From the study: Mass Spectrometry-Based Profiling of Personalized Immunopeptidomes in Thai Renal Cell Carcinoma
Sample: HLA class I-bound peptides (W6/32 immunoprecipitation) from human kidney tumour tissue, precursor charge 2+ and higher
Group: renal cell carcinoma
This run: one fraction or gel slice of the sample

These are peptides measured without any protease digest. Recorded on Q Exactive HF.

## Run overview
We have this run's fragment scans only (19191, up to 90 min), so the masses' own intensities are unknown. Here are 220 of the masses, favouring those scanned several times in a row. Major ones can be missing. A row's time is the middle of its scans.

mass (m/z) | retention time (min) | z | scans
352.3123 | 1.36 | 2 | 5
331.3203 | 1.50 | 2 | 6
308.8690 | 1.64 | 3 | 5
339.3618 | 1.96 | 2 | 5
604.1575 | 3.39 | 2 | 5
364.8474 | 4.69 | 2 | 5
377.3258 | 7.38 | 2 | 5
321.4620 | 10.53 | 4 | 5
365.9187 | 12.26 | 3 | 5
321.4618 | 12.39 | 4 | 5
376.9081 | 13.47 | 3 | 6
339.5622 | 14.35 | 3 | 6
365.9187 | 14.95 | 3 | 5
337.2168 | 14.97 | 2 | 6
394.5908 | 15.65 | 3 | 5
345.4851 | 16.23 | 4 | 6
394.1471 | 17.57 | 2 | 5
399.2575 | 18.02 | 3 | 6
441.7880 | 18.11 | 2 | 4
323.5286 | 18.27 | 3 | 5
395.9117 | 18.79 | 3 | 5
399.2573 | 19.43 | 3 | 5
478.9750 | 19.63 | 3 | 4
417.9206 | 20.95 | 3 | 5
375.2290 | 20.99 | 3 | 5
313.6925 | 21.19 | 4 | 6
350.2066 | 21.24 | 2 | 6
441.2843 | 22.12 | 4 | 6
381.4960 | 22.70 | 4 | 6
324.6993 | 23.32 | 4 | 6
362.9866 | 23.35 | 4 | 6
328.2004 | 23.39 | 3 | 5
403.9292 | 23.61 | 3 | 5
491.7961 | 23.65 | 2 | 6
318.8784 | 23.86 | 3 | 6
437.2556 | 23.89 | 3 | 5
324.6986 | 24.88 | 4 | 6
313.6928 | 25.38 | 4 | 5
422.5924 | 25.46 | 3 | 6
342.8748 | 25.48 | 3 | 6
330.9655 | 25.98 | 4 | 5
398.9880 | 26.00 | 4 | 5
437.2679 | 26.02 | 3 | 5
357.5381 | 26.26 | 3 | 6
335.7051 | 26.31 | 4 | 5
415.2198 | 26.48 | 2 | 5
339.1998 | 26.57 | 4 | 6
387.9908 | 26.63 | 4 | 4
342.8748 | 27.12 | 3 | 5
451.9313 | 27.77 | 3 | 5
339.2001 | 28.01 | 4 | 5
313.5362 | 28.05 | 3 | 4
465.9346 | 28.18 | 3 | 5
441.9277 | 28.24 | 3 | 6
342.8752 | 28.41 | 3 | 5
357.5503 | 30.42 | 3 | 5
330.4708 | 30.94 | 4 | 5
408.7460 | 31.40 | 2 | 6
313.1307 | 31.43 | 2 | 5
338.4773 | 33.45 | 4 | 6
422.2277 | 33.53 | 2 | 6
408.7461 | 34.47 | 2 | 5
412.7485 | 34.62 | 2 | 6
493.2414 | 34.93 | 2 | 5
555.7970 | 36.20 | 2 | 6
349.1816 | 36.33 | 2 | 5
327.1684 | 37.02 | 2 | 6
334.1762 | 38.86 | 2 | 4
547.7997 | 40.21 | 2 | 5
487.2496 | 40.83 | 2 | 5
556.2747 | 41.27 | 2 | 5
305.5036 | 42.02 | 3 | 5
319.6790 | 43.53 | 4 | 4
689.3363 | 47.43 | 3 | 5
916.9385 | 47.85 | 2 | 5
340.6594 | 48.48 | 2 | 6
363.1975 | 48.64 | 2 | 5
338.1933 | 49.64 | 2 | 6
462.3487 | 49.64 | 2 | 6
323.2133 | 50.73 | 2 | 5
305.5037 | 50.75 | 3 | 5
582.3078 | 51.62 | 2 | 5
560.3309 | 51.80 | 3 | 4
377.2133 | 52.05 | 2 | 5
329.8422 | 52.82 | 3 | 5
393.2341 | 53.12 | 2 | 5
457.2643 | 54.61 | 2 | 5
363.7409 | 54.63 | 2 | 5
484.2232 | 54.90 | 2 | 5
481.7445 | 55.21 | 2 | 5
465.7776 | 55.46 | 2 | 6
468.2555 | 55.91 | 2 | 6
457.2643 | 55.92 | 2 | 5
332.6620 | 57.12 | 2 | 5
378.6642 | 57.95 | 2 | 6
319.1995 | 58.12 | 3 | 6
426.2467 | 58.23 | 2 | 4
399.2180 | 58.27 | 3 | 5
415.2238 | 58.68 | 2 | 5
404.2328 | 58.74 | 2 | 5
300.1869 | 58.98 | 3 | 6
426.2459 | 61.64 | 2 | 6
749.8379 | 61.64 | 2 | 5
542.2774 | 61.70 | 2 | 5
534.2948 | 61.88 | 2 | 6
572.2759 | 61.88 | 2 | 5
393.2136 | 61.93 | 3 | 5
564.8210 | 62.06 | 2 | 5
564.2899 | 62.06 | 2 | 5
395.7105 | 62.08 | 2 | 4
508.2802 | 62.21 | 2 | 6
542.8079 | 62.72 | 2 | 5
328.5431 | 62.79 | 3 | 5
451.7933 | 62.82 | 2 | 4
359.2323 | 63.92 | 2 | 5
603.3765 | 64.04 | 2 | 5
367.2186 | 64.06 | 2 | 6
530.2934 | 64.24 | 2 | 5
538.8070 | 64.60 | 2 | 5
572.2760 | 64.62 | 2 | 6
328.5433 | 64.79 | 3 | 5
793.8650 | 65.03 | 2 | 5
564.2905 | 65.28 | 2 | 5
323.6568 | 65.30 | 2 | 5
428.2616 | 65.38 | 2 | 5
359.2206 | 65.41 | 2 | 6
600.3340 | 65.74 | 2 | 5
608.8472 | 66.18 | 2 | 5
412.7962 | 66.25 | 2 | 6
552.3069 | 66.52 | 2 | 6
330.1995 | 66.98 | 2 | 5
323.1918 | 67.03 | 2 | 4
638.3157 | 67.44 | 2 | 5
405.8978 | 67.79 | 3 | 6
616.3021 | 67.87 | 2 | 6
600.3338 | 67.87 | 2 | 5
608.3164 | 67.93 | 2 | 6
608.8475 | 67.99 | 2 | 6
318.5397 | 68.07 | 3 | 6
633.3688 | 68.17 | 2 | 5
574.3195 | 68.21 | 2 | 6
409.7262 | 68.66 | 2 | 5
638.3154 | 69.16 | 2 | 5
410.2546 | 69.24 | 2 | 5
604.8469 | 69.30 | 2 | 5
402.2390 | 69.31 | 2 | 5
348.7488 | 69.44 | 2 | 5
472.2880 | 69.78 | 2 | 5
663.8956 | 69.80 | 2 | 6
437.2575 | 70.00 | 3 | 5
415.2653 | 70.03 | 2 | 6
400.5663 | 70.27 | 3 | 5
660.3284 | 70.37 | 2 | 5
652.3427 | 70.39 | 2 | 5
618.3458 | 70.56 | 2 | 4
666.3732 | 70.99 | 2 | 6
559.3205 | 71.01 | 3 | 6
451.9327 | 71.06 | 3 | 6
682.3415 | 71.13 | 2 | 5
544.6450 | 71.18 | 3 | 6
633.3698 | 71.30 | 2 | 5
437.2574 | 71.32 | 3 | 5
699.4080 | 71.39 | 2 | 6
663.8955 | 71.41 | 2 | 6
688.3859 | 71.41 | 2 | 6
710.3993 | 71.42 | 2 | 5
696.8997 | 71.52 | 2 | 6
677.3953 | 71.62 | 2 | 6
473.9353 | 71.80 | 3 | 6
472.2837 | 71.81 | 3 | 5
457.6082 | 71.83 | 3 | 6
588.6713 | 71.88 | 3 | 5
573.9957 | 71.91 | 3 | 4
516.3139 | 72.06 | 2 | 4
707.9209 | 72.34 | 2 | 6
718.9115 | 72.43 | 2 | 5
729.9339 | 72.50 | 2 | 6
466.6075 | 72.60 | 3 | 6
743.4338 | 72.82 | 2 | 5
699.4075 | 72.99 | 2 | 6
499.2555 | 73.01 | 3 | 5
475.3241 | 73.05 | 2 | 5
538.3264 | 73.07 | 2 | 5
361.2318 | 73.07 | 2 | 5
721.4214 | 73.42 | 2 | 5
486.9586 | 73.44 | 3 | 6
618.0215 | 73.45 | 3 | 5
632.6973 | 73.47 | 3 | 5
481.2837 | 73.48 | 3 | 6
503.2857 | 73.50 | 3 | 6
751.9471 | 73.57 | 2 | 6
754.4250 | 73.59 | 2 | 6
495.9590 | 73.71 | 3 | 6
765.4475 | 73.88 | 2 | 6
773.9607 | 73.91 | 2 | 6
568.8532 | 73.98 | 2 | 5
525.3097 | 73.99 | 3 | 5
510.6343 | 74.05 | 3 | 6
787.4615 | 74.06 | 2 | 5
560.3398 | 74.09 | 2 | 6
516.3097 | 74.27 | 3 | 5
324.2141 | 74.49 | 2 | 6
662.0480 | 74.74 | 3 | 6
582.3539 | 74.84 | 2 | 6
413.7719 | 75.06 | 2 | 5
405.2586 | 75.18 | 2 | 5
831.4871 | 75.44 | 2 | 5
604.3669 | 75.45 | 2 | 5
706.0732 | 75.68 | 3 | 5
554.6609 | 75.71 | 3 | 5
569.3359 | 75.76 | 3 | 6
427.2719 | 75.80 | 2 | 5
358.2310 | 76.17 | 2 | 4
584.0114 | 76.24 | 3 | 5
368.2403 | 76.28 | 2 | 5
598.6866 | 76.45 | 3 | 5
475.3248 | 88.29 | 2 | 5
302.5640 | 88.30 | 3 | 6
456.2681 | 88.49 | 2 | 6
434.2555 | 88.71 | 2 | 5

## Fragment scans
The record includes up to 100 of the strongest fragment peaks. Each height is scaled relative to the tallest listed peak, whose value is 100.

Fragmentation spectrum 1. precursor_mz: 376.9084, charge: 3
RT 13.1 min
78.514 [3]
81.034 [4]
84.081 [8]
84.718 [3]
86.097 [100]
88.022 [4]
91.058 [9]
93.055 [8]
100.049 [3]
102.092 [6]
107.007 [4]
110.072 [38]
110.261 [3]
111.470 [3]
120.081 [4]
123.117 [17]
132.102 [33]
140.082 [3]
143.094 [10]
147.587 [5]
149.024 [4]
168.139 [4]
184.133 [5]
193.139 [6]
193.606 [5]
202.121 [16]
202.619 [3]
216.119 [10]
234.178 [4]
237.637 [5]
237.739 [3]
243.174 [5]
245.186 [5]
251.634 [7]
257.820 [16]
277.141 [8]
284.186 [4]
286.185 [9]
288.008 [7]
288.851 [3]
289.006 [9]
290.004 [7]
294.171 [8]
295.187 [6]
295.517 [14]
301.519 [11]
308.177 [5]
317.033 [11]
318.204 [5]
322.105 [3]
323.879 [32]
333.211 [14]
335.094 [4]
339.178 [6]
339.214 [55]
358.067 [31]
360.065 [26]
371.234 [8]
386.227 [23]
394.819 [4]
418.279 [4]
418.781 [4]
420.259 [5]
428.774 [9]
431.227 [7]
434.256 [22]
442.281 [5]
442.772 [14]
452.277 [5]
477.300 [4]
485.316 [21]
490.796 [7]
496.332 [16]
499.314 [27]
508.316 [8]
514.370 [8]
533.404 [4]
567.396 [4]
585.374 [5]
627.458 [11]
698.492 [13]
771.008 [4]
Peak labels: 132.102 (y1 +I), 245.186 (y2 +L), 514.370 (y4 +RL), 627.458 (y5 +L), 698.492 (y6 +A), 418.279 (y7^2+ +H), 496.332 (y8^2+ +R), 294.171 (b2 +HR), 147.587 (b2^2+), 431.227 (b3 +H), 216.119 (b3^2+), 251.634 (b4^2+ +A), 308.177 (b5^2+ +L), 386.227 (b6^2+ +R), 442.772 (b7^2+ +L), 499.314 (b8^2+ +L), 277.141 (b2-17), 434.256 (b7-17^2+), 490.796 (b8-17^2+), 371.234 (p-17^3+), 86.097 (immonium L/I), 110.072 (immonium H), 418.781 (y7^2+ isotope)
Candidate sequences:
* HRHALRLLI, probability 0.99

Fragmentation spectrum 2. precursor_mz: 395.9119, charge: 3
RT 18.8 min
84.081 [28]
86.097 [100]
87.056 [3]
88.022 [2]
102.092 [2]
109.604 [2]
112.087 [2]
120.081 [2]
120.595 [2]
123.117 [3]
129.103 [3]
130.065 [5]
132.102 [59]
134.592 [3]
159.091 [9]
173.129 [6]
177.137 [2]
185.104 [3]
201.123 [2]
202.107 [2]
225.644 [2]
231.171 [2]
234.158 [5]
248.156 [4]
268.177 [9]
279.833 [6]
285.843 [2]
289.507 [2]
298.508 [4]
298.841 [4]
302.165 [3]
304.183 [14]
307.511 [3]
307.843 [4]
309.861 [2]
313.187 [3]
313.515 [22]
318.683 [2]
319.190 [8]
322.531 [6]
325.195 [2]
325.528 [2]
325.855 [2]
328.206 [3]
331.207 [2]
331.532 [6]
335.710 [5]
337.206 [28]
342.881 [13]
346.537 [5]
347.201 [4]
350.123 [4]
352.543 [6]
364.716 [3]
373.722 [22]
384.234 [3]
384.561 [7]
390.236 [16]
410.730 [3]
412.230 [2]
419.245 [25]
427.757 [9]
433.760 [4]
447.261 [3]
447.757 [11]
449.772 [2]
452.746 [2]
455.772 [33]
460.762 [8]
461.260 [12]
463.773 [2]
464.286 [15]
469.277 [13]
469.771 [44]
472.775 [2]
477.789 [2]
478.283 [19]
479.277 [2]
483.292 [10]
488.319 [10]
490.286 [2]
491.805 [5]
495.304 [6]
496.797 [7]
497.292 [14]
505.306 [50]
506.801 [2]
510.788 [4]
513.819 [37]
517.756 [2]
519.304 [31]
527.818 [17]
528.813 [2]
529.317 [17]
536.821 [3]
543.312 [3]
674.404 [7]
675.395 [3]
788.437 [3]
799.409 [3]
Peak labels: 132.102 (y1 +L), 231.171 (y2 +V), 488.319 (y4 +RT), 674.404 (y5 +W), 788.437 (y6 +N), 529.317 (y8^2+ +RI), 427.757 (b6^2+), 478.283 (b7^2+ +T), 527.818 (b8^2+ +V), 268.177 (b2-17), 134.592 (b2-17^2+), 495.304 (b4-17), 248.156 (b4-17^2+), 419.245 (b6-17^2+), 469.277 (b7-18^2+), 469.771 (b7-17^2+), 519.304 (b8-17^2+), 390.236 (p-17^3+), 173.129 (internal TV-28), 201.123 (internal TV), 384.234 (internal RIN), 84.081 (immonium K-17), 86.097 (immonium L/I), 87.056 (immonium N), 112.087 (immonium R-17), 159.091 (immonium W)
Candidate sequences:
* KRINWRTVL, probability 0.99

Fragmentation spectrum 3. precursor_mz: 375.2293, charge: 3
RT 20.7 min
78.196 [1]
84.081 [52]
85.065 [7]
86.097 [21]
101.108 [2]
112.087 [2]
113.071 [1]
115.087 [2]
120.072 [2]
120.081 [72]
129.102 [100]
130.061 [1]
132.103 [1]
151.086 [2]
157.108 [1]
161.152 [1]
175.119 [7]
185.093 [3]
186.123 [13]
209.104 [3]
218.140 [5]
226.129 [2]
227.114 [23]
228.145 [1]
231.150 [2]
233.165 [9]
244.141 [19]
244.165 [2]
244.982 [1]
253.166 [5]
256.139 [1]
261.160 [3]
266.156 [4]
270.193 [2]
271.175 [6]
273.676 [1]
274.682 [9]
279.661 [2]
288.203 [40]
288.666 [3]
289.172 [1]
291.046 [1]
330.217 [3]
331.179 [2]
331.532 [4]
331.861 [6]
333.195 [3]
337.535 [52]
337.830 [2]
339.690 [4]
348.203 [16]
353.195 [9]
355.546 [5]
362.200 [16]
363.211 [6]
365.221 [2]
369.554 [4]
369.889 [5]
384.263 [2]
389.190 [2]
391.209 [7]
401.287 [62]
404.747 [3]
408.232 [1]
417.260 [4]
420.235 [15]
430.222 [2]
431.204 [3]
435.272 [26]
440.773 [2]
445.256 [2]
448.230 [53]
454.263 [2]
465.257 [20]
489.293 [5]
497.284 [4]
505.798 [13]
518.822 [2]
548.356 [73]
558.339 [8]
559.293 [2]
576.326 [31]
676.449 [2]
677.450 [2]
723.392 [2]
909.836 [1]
Peak labels: 132.103 (y1 +I), 288.203 (y2 +R), 401.287 (y3 +I), 548.356 (y4 +F), 274.682 (y4^2+), 676.449 (y5 +K), 440.773 (y7^2+ +FG), 518.822 (y8^2+ +R), 244.141 (b2 +SR), 391.209 (b3 +F), 448.230 (b4 +G), 576.326 (b5 +K), 288.666 (b5^2+), 723.392 (b6 +F), 362.200 (b6^2+), 270.193 (y2-18), 271.175 (y2-17), 384.263 (y3-17), 330.217 (y5-17^2+), 226.129 (b2-18), 227.114 (b2-17), 430.222 (b4-18), 431.204 (b4-17), 279.661 (b5-18^2+), 353.195 (b6-18^2+), 363.211 (a3), 420.235 (a4), 369.554 (p-17^3+), 186.123 (internal GK), 233.165 (internal FI-28), 261.160 (internal FI), 333.195 (internal FGK), 417.260 (internal FIR), 489.293 (internal RFGK), 84.081 (immonium K-17), 86.097 (immonium L/I), 101.108 (immonium K), 112.087 (immonium R-17), 120.081 (immonium F), 369.889 (p-17^3+ isotope)
Candidate sequences:
* SRFGKFIRI, probability 0.99

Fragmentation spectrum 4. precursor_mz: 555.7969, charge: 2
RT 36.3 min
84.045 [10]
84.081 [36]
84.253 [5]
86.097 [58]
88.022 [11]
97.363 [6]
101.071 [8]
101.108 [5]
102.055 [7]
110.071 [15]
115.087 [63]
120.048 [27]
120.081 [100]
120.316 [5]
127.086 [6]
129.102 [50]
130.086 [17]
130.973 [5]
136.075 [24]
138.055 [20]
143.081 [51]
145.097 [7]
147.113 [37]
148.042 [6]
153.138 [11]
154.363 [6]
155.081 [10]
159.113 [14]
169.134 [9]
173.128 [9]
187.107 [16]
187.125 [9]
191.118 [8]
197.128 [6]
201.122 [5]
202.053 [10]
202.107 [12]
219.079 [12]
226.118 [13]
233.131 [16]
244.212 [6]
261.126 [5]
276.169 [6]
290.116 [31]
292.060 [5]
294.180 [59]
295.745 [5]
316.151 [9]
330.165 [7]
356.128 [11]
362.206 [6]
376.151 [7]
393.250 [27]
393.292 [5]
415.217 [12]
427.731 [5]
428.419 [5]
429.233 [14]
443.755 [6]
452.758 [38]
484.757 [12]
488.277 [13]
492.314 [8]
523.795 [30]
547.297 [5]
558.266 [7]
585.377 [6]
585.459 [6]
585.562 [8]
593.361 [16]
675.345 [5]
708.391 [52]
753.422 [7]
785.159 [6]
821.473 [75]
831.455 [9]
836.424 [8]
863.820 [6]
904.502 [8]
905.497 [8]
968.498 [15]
Peak labels: 147.113 (y1 +K), 294.180 (y2 +F), 393.250 (y3 +V), 492.314 (y4 +V), 593.361 (y5 +T), 708.391 (y6 +D), 821.473 (y7 +L), 968.498 (y8 +M(+15.99)), 484.757 (y8^2+), 143.081 (b2 +AA), 290.116 (b3 +M(+15.99)), 129.102 (y1-18), 130.086 (y1-17), 276.169 (y2-18), 452.758 (y8-64^2+), 226.118 (b3-64), 115.087 (a2), 523.795 (p-64^2+), 173.128 (internal TV-28), 201.122 (internal TV), 219.079 (internal AM(+15.99)), 233.131 (internal M(+15.99)L-28), 261.126 (internal M(+15.99)L), 316.151 (internal DTV), 330.165 (internal LDT), 376.151 (internal M(+15.99)LD), 415.217 (internal DTVV), 429.233 (internal LDTV), 84.081 (immonium K-17), 86.097 (immonium L/I), 101.108 (immonium K), 120.081 (immonium F)
Candidate sequences:
* AAM(+15.99)LDTVVFK, probability 0.99

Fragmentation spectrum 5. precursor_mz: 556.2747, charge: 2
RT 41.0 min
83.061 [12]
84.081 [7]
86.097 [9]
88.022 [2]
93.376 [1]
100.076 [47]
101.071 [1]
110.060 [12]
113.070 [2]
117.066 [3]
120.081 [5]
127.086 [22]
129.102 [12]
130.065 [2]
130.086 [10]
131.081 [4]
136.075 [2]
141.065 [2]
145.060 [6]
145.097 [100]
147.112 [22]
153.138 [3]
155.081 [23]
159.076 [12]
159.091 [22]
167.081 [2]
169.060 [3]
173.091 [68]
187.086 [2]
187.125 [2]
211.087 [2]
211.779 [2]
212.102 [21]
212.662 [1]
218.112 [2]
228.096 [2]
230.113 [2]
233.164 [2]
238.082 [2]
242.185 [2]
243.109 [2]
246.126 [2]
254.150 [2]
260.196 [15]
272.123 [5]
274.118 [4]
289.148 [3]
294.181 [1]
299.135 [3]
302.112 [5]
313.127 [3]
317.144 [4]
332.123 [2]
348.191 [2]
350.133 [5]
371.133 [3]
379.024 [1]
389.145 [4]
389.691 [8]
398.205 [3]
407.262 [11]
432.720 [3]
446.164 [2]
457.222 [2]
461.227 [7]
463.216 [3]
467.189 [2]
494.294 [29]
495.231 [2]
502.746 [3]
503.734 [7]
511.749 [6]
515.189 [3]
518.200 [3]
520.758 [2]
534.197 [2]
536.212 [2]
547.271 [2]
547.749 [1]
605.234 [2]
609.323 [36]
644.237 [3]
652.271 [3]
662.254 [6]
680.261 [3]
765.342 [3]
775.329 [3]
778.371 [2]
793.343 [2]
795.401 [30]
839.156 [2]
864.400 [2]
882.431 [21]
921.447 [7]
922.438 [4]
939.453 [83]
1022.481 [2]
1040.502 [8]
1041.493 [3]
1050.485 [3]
Peak labels: 147.112 (y1 +K), 260.196 (y2 +L), 407.262 (y3 +F), 494.294 (y4 +S), 609.323 (y5 +D), 795.401 (y6 +W), 398.205 (y6^2+), 882.431 (y7 +S), 939.453 (y8 +G), 1040.502 (y9 +T), 520.758 (y9^2+), 173.091 (b2 +AT), 230.113 (b3 +G), 317.144 (b4 +S), 129.102 (y1-18), 130.086 (y1-17), 242.185 (y2-18), 778.371 (y6-17), 389.691 (y6-17^2+), 921.447 (y8-18), 461.227 (y8-18^2+), 511.749 (y9-18^2+), 155.081 (b2-18), 212.102 (b3-18), 299.135 (b4-18), 145.097 (a2), 289.148 (a4), 547.271 (p-18^2+), 117.066 (internal GS-28), 131.081 (internal TG-28), 141.065 (internal TG-18), 145.060 (internal GS), 159.076 (internal TG), 274.118 (internal SW), 302.112 (internal WD), 332.123 (internal DSF-18), 348.191 (internal SFL), 350.133 (internal DSF), 371.133 (internal SWD-18), 389.145 (internal SWD), 446.164 (internal GSWD), 463.216 (internal DSFL), 536.212 (internal WDSF), 84.081 (immonium K-17), 86.097 (immonium L/I), 120.081 (immonium F), 159.091 (immonium W)
Candidate sequences:
* ATGSWDSFLK, probability 0.99

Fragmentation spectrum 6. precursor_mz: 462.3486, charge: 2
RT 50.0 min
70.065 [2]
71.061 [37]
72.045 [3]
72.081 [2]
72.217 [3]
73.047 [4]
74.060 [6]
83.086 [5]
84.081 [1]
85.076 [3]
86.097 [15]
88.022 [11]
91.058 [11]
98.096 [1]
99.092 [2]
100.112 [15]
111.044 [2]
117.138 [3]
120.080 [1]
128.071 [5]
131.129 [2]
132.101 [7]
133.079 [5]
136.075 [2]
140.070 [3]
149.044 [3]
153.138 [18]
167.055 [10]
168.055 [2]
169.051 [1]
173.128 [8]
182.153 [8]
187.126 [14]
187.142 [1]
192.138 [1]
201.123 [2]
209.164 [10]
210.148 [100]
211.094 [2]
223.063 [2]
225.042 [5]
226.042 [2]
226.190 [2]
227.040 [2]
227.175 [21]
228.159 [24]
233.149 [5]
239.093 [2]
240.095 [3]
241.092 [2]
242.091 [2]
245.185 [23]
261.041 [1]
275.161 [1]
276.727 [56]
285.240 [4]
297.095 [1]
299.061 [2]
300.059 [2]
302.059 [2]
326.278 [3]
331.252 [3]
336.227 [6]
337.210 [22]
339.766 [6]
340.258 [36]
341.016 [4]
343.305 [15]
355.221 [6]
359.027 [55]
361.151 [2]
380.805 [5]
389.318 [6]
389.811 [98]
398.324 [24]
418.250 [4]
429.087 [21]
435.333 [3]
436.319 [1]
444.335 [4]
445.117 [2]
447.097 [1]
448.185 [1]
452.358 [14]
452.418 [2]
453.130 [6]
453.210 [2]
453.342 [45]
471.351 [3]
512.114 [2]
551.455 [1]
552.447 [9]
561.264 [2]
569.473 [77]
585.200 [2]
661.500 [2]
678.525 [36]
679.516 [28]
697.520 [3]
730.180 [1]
Peak labels: 132.101 (y1 +L), 245.185 (y2 +L), 471.351 (y4 +LL), 697.520 (y6 +LL), 227.175 (b2 +LL), 340.258 (b3 +L), 453.342 (b4 +L), 209.164 (b2-18), 435.333 (b4-18), 661.500 (b6-18), 86.097 (immonium L/I)
Candidate sequences:
* LLLLLLLL, probability 0.10
* LLILLLLL, probability 0.10
* LILLLLLL, probability 0.10
Mass alone cannot separate the I and L versions.

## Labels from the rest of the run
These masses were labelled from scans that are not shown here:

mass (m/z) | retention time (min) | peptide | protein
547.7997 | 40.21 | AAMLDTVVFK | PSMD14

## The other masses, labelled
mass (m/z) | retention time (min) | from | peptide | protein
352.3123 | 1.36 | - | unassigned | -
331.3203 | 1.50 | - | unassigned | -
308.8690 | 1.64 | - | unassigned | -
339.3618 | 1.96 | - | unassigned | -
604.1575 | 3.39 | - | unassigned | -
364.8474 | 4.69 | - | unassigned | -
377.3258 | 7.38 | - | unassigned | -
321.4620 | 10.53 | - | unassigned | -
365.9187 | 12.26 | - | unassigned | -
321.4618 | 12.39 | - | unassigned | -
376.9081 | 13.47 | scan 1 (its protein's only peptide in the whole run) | HRHALRLLI | NELFB (rests on one peptide)
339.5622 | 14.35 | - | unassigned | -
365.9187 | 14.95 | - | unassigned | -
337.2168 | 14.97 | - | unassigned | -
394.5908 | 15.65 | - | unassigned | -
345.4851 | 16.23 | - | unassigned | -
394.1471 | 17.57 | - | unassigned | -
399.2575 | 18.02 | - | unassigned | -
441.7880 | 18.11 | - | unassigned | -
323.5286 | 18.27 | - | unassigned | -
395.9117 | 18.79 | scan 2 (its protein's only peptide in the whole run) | KRINWRTVL | OAZ1 (rests on one peptide)
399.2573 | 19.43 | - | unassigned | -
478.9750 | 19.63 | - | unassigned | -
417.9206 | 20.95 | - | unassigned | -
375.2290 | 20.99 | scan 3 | SRFGKFIRI | MYH9 (or a close relative)
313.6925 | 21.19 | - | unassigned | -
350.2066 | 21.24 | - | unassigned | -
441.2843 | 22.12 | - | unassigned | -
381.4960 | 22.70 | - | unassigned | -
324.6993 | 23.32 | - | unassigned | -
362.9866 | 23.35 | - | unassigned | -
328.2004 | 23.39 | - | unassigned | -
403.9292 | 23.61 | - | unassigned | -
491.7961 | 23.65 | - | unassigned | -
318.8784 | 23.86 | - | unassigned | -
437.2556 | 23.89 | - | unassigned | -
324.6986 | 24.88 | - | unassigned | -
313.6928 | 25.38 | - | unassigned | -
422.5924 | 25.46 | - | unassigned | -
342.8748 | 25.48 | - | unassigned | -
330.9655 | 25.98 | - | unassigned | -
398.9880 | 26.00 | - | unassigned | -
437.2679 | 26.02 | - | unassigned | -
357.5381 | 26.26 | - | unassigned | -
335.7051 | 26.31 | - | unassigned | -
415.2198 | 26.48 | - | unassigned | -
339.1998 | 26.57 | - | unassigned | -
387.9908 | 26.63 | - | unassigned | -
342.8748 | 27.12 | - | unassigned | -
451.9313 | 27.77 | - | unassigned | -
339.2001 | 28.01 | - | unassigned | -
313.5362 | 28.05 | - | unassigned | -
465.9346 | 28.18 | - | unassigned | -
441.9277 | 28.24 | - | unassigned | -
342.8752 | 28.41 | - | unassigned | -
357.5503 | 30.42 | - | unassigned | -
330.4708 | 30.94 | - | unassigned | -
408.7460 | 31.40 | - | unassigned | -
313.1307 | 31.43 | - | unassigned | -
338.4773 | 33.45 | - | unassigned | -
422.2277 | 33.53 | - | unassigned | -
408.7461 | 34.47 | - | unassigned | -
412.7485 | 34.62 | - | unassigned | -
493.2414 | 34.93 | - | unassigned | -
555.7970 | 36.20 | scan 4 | AAM(+15.99)LDTVVFK | PSMD14
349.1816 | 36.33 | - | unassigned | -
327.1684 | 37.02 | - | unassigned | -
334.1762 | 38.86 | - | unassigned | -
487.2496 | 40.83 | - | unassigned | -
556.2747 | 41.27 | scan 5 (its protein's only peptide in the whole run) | ATGSWDSFLK | GNB2 (or a close relative) (rests on one peptide)
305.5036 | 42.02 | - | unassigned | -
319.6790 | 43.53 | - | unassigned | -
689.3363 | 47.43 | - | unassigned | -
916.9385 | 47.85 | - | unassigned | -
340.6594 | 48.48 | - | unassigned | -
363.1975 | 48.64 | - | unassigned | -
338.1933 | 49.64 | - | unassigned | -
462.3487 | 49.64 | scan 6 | LLLLLLLL (only a guess) | LRP8 (or a close relative), if the peptide is right
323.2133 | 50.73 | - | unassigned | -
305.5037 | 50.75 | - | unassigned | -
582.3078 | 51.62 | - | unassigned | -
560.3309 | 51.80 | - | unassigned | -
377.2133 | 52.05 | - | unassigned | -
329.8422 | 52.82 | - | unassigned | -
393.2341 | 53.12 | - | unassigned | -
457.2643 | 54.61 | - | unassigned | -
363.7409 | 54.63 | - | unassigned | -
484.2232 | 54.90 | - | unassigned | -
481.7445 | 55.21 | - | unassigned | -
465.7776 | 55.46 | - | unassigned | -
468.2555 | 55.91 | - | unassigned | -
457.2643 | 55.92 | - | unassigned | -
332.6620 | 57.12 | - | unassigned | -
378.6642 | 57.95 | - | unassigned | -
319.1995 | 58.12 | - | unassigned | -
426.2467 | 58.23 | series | probably a PEG-type polymer or detergent, one of a series with steps of C2H4O | -
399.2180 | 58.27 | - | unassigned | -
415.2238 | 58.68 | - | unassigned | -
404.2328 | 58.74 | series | probably a PEG-type polymer or detergent, one of a series with steps of C2H4O | -
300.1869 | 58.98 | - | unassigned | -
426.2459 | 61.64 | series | probably a PEG-type polymer or detergent, one of a series with steps of C2H4O | -
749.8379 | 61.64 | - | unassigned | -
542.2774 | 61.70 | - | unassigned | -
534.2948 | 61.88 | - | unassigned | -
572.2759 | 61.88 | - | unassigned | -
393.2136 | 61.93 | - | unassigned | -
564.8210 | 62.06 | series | probably a PEG-type polymer or detergent, one of a series with steps of C2H4O | -
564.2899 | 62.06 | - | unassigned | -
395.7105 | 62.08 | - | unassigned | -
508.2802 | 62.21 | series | probably a PEG-type polymer or detergent, one of a series with steps of C2H4O | -
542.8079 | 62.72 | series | probably a PEG-type polymer or detergent, one of a series with steps of C2H4O | -
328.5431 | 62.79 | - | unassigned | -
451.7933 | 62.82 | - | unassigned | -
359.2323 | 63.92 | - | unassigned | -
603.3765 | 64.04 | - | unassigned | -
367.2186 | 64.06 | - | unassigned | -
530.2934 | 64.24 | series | probably a PEG-type polymer or detergent, one of a series with steps of C2H4O | -
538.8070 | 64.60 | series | probably a PEG-type polymer or detergent, one of a series with steps of C2H4O | -
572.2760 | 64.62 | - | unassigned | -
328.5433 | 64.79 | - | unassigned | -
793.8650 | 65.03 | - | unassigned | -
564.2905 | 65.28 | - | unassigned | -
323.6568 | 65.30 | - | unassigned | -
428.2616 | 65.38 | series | probably a PEG-type polymer or detergent, one of a series with steps of C2H4O | -
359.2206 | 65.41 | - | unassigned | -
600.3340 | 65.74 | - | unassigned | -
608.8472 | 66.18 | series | probably a PEG-type polymer or detergent, one of a series with steps of C2H4O | -
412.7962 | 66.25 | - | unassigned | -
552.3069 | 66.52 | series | probably a PEG-type polymer or detergent, one of a series with steps of C2H4O | -
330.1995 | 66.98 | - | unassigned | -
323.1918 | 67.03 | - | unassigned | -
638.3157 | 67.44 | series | probably a PEG-type polymer or detergent, one of a series with steps of C2H4O | -
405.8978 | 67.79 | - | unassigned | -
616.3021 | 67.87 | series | probably a PEG-type polymer or detergent, one of a series with steps of C2H4O | -
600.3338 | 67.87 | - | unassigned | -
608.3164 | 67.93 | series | probably a PEG-type polymer or detergent, one of a series with steps of C2H4O | -
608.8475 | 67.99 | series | probably a PEG-type polymer or detergent, one of a series with steps of C2H4O | -
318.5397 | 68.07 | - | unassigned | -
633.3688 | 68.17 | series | probably a PEG-type polymer or detergent, one of a series with steps of C2H4O | -
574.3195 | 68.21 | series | probably a PEG-type polymer or detergent, one of a series with steps of C2H4O | -
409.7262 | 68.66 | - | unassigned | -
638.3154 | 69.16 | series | probably a PEG-type polymer or detergent, one of a series with steps of C2H4O | -
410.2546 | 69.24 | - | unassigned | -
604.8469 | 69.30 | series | probably a PEG-type polymer or detergent, one of a series with steps of C2H4O | -
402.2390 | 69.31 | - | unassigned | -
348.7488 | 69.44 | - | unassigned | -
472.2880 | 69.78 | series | probably a PEG-type polymer or detergent, one of a series with steps of C2H4O | -
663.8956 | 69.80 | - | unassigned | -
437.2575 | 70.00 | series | probably a PEG-type polymer or detergent, one of a series with steps of C2H4O | -
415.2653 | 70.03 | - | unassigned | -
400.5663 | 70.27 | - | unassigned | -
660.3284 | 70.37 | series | probably a PEG-type polymer or detergent, one of a series with steps of C2H4O | -
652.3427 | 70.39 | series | probably a PEG-type polymer or detergent, one of a series with steps of C2H4O | -
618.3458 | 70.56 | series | probably a PEG-type polymer or detergent, one of a series with steps of C2H4O | -
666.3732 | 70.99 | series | probably a PEG-type polymer or detergent, one of a series with steps of C2H4O | -
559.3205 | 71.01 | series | probably a PEG-type polymer or detergent, one of a series with steps of C2H4O | -
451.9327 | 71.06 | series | probably a PEG-type polymer or detergent, one of a series with steps of C2H4O | -
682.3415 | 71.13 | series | probably a PEG-type polymer or detergent, one of a series with steps of C2H4O | -
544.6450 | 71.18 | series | probably a PEG-type polymer or detergent, one of a series with steps of C2H4O | -
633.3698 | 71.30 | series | probably a PEG-type polymer or detergent, one of a series with steps of C2H4O | -
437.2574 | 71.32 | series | probably a PEG-type polymer or detergent, one of a series with steps of C2H4O | -
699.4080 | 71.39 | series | probably a PEG-type polymer or detergent, one of a series with steps of C2H4O | -
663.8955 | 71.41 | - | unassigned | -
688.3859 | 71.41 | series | probably a PEG-type polymer or detergent, one of a series with steps of C2H4O | -
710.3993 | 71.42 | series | probably a PEG-type polymer or detergent, one of a series with steps of C2H4O | -
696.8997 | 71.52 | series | probably a PEG-type polymer or detergent, one of a series with steps of C2H4O | -
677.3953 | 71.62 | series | probably a PEG-type polymer or detergent, one of a series with steps of C2H4O | -
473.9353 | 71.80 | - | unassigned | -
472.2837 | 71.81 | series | probably a PEG-type polymer or detergent, one of a series with steps of C2H4O | -
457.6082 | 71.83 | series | probably a PEG-type polymer or detergent, one of a series with steps of C2H4O | -
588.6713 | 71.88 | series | probably a PEG-type polymer or detergent, one of a series with steps of C2H4O | -
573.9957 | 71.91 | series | probably a PEG-type polymer or detergent, one of a series with steps of C2H4O | -
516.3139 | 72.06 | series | probably a PEG-type polymer or detergent, one of a series with steps of C2H4O | -
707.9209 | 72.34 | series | probably a PEG-type polymer or detergent, one of a series with steps of C2H4O | -
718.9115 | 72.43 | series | probably a PEG-type polymer or detergent, one of a series with steps of C2H4O | -
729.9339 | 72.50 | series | probably a PEG-type polymer or detergent, one of a series with steps of C2H4O | -
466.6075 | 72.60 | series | probably a PEG-type polymer or detergent, one of a series with steps of C2H4O | -
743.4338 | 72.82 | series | probably a PEG-type polymer or detergent, one of a series with steps of C2H4O | -
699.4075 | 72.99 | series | probably a PEG-type polymer or detergent, one of a series with steps of C2H4O | -
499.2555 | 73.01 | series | probably a PEG-type polymer or detergent, one of a series with steps of C2H4O | -
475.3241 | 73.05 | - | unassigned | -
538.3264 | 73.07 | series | probably a PEG-type polymer or detergent, one of a series with steps of C2H4O | -
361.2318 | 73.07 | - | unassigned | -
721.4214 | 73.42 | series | probably a PEG-type polymer or detergent, one of a series with steps of C2H4O | -
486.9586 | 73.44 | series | probably a PEG-type polymer or detergent, one of a series with steps of C2H4O | -
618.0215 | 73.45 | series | probably a PEG-type polymer or detergent, one of a series with steps of C2H4O | -
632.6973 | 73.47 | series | probably a PEG-type polymer or detergent, one of a series with steps of C2H4O | -
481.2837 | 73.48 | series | probably a PEG-type polymer or detergent, one of a series with steps of C2H4O | -
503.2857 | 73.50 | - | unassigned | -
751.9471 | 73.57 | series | probably a PEG-type polymer or detergent, one of a series with steps of C2H4O | -
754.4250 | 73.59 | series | probably a PEG-type polymer or detergent, one of a series with steps of C2H4O | -
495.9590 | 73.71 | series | probably a PEG-type polymer or detergent, one of a series with steps of C2H4O | -
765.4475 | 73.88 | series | probably a PEG-type polymer or detergent, one of a series with steps of C2H4O | -
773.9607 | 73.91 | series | probably a PEG-type polymer or detergent, one of a series with steps of C2H4O | -
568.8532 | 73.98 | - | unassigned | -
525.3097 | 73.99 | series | probably a PEG-type polymer or detergent, one of a series with steps of C2H4O | -
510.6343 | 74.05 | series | probably a PEG-type polymer or detergent, one of a series with steps of C2H4O | -
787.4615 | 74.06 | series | probably a PEG-type polymer or detergent, one of a series with steps of C2H4O | -
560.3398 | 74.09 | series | probably a PEG-type polymer or detergent, one of a series with steps of C2H4O | -
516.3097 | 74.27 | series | probably a PEG-type polymer or detergent, one of a series with steps of C2H4O | -
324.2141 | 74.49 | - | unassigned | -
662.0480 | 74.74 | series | probably a PEG-type polymer or detergent, one of a series with steps of C2H4O | -
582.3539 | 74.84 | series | probably a PEG-type polymer or detergent, one of a series with steps of C2H4O | -
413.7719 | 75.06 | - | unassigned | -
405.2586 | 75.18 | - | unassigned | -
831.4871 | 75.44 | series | probably a PEG-type polymer or detergent, one of a series with steps of C2H4O | -
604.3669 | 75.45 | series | probably a PEG-type polymer or detergent, one of a series with steps of C2H4O | -
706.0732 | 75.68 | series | probably a PEG-type polymer or detergent, one of a series with steps of C2H4O | -
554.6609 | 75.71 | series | probably a PEG-type polymer or detergent, one of a series with steps of C2H4O | -
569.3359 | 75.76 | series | probably a PEG-type polymer or detergent, one of a series with steps of C2H4O | -
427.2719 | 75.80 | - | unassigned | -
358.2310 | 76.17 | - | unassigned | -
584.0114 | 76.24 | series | probably a PEG-type polymer or detergent, one of a series with steps of C2H4O | -
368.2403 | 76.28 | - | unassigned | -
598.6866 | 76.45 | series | probably a PEG-type polymer or detergent, one of a series with steps of C2H4O | -
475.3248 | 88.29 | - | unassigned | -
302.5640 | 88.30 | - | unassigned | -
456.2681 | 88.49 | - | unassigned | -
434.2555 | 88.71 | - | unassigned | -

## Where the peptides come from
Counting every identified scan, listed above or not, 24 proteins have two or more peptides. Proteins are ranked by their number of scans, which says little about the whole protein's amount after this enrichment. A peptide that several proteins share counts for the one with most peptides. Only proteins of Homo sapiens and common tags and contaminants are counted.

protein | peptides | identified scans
26S proteasome non-ATPase regulatory subunit 14 (PSMD14, O00487) | 2 | 27
Dynein light chain roadblock-type 1 (DYNLRB1, Q9NP97) | 3 | 26
Low-density lipoprotein receptor-related protein 8 (LRP8, Q14114) (or a close relative) | 3 | 16
Neuroblast differentiation-associated protein AHNAK (AHNAK, Q09666) | 8 | 14
Albumin (ALB, P02769, Bos taurus), a common contaminant | 5 | 8
Myosin-9 (MYH9, P35579) | 2 | 8
General transcription factor II-I (GTF2I, P78347) | 2 | 7
Complement C3 (C3, P01024) | 3 | 6
Hypoxia-inducible factor 1-alpha (HIF1A, Q16665) | 2 | 6
Heat shock protein beta-1 (HSPB1, P04792) | 3 | 5
Unconventional myosin-Ic (MYO1C, O00159) | 2 | 5
Transformation/transcription domain-associated protein (TRRAP, Q9Y4A5) | 3 | 4
Src kinase-associated phosphoprotein 2 (SKAP2, O75563) | 3 | 4
Pre-mRNA-processing-splicing factor 8 (PRPF8, Q6P2Q9) | 2 | 4
Programmed cell death 6-interacting protein (PDCD6IP, Q8WUM4) | 2 | 4
HLA class II histocompatibility antigen, DR alpha chain (HLA-DRA, P01903) | 2 | 4
1-phosphatidylinositol 3-phosphate 5-kinase (PIKFYVE, Q9Y2I7) | 2 | 4
Aryl hydrocarbon receptor (AHR, P35869) | 2 | 4
Insulin-like growth factor 1 (IGF1, P05019) | 2 | 3
Basement membrane-specific heparan sulfate proteoglycan core protein (HSPG2, P98160) | 2 | 3
Perilipin-2 (PLIN2, Q99541) | 2 | 3
Ras-related protein Rab-32 (RAB32, Q13637) (or a close relative) | 2 | 2
Talin-1 (TLN1, Q9Y490) | 2 | 2
PDZ domain-containing protein 11 (PDZD11, Q5EBL8) | 2 | 2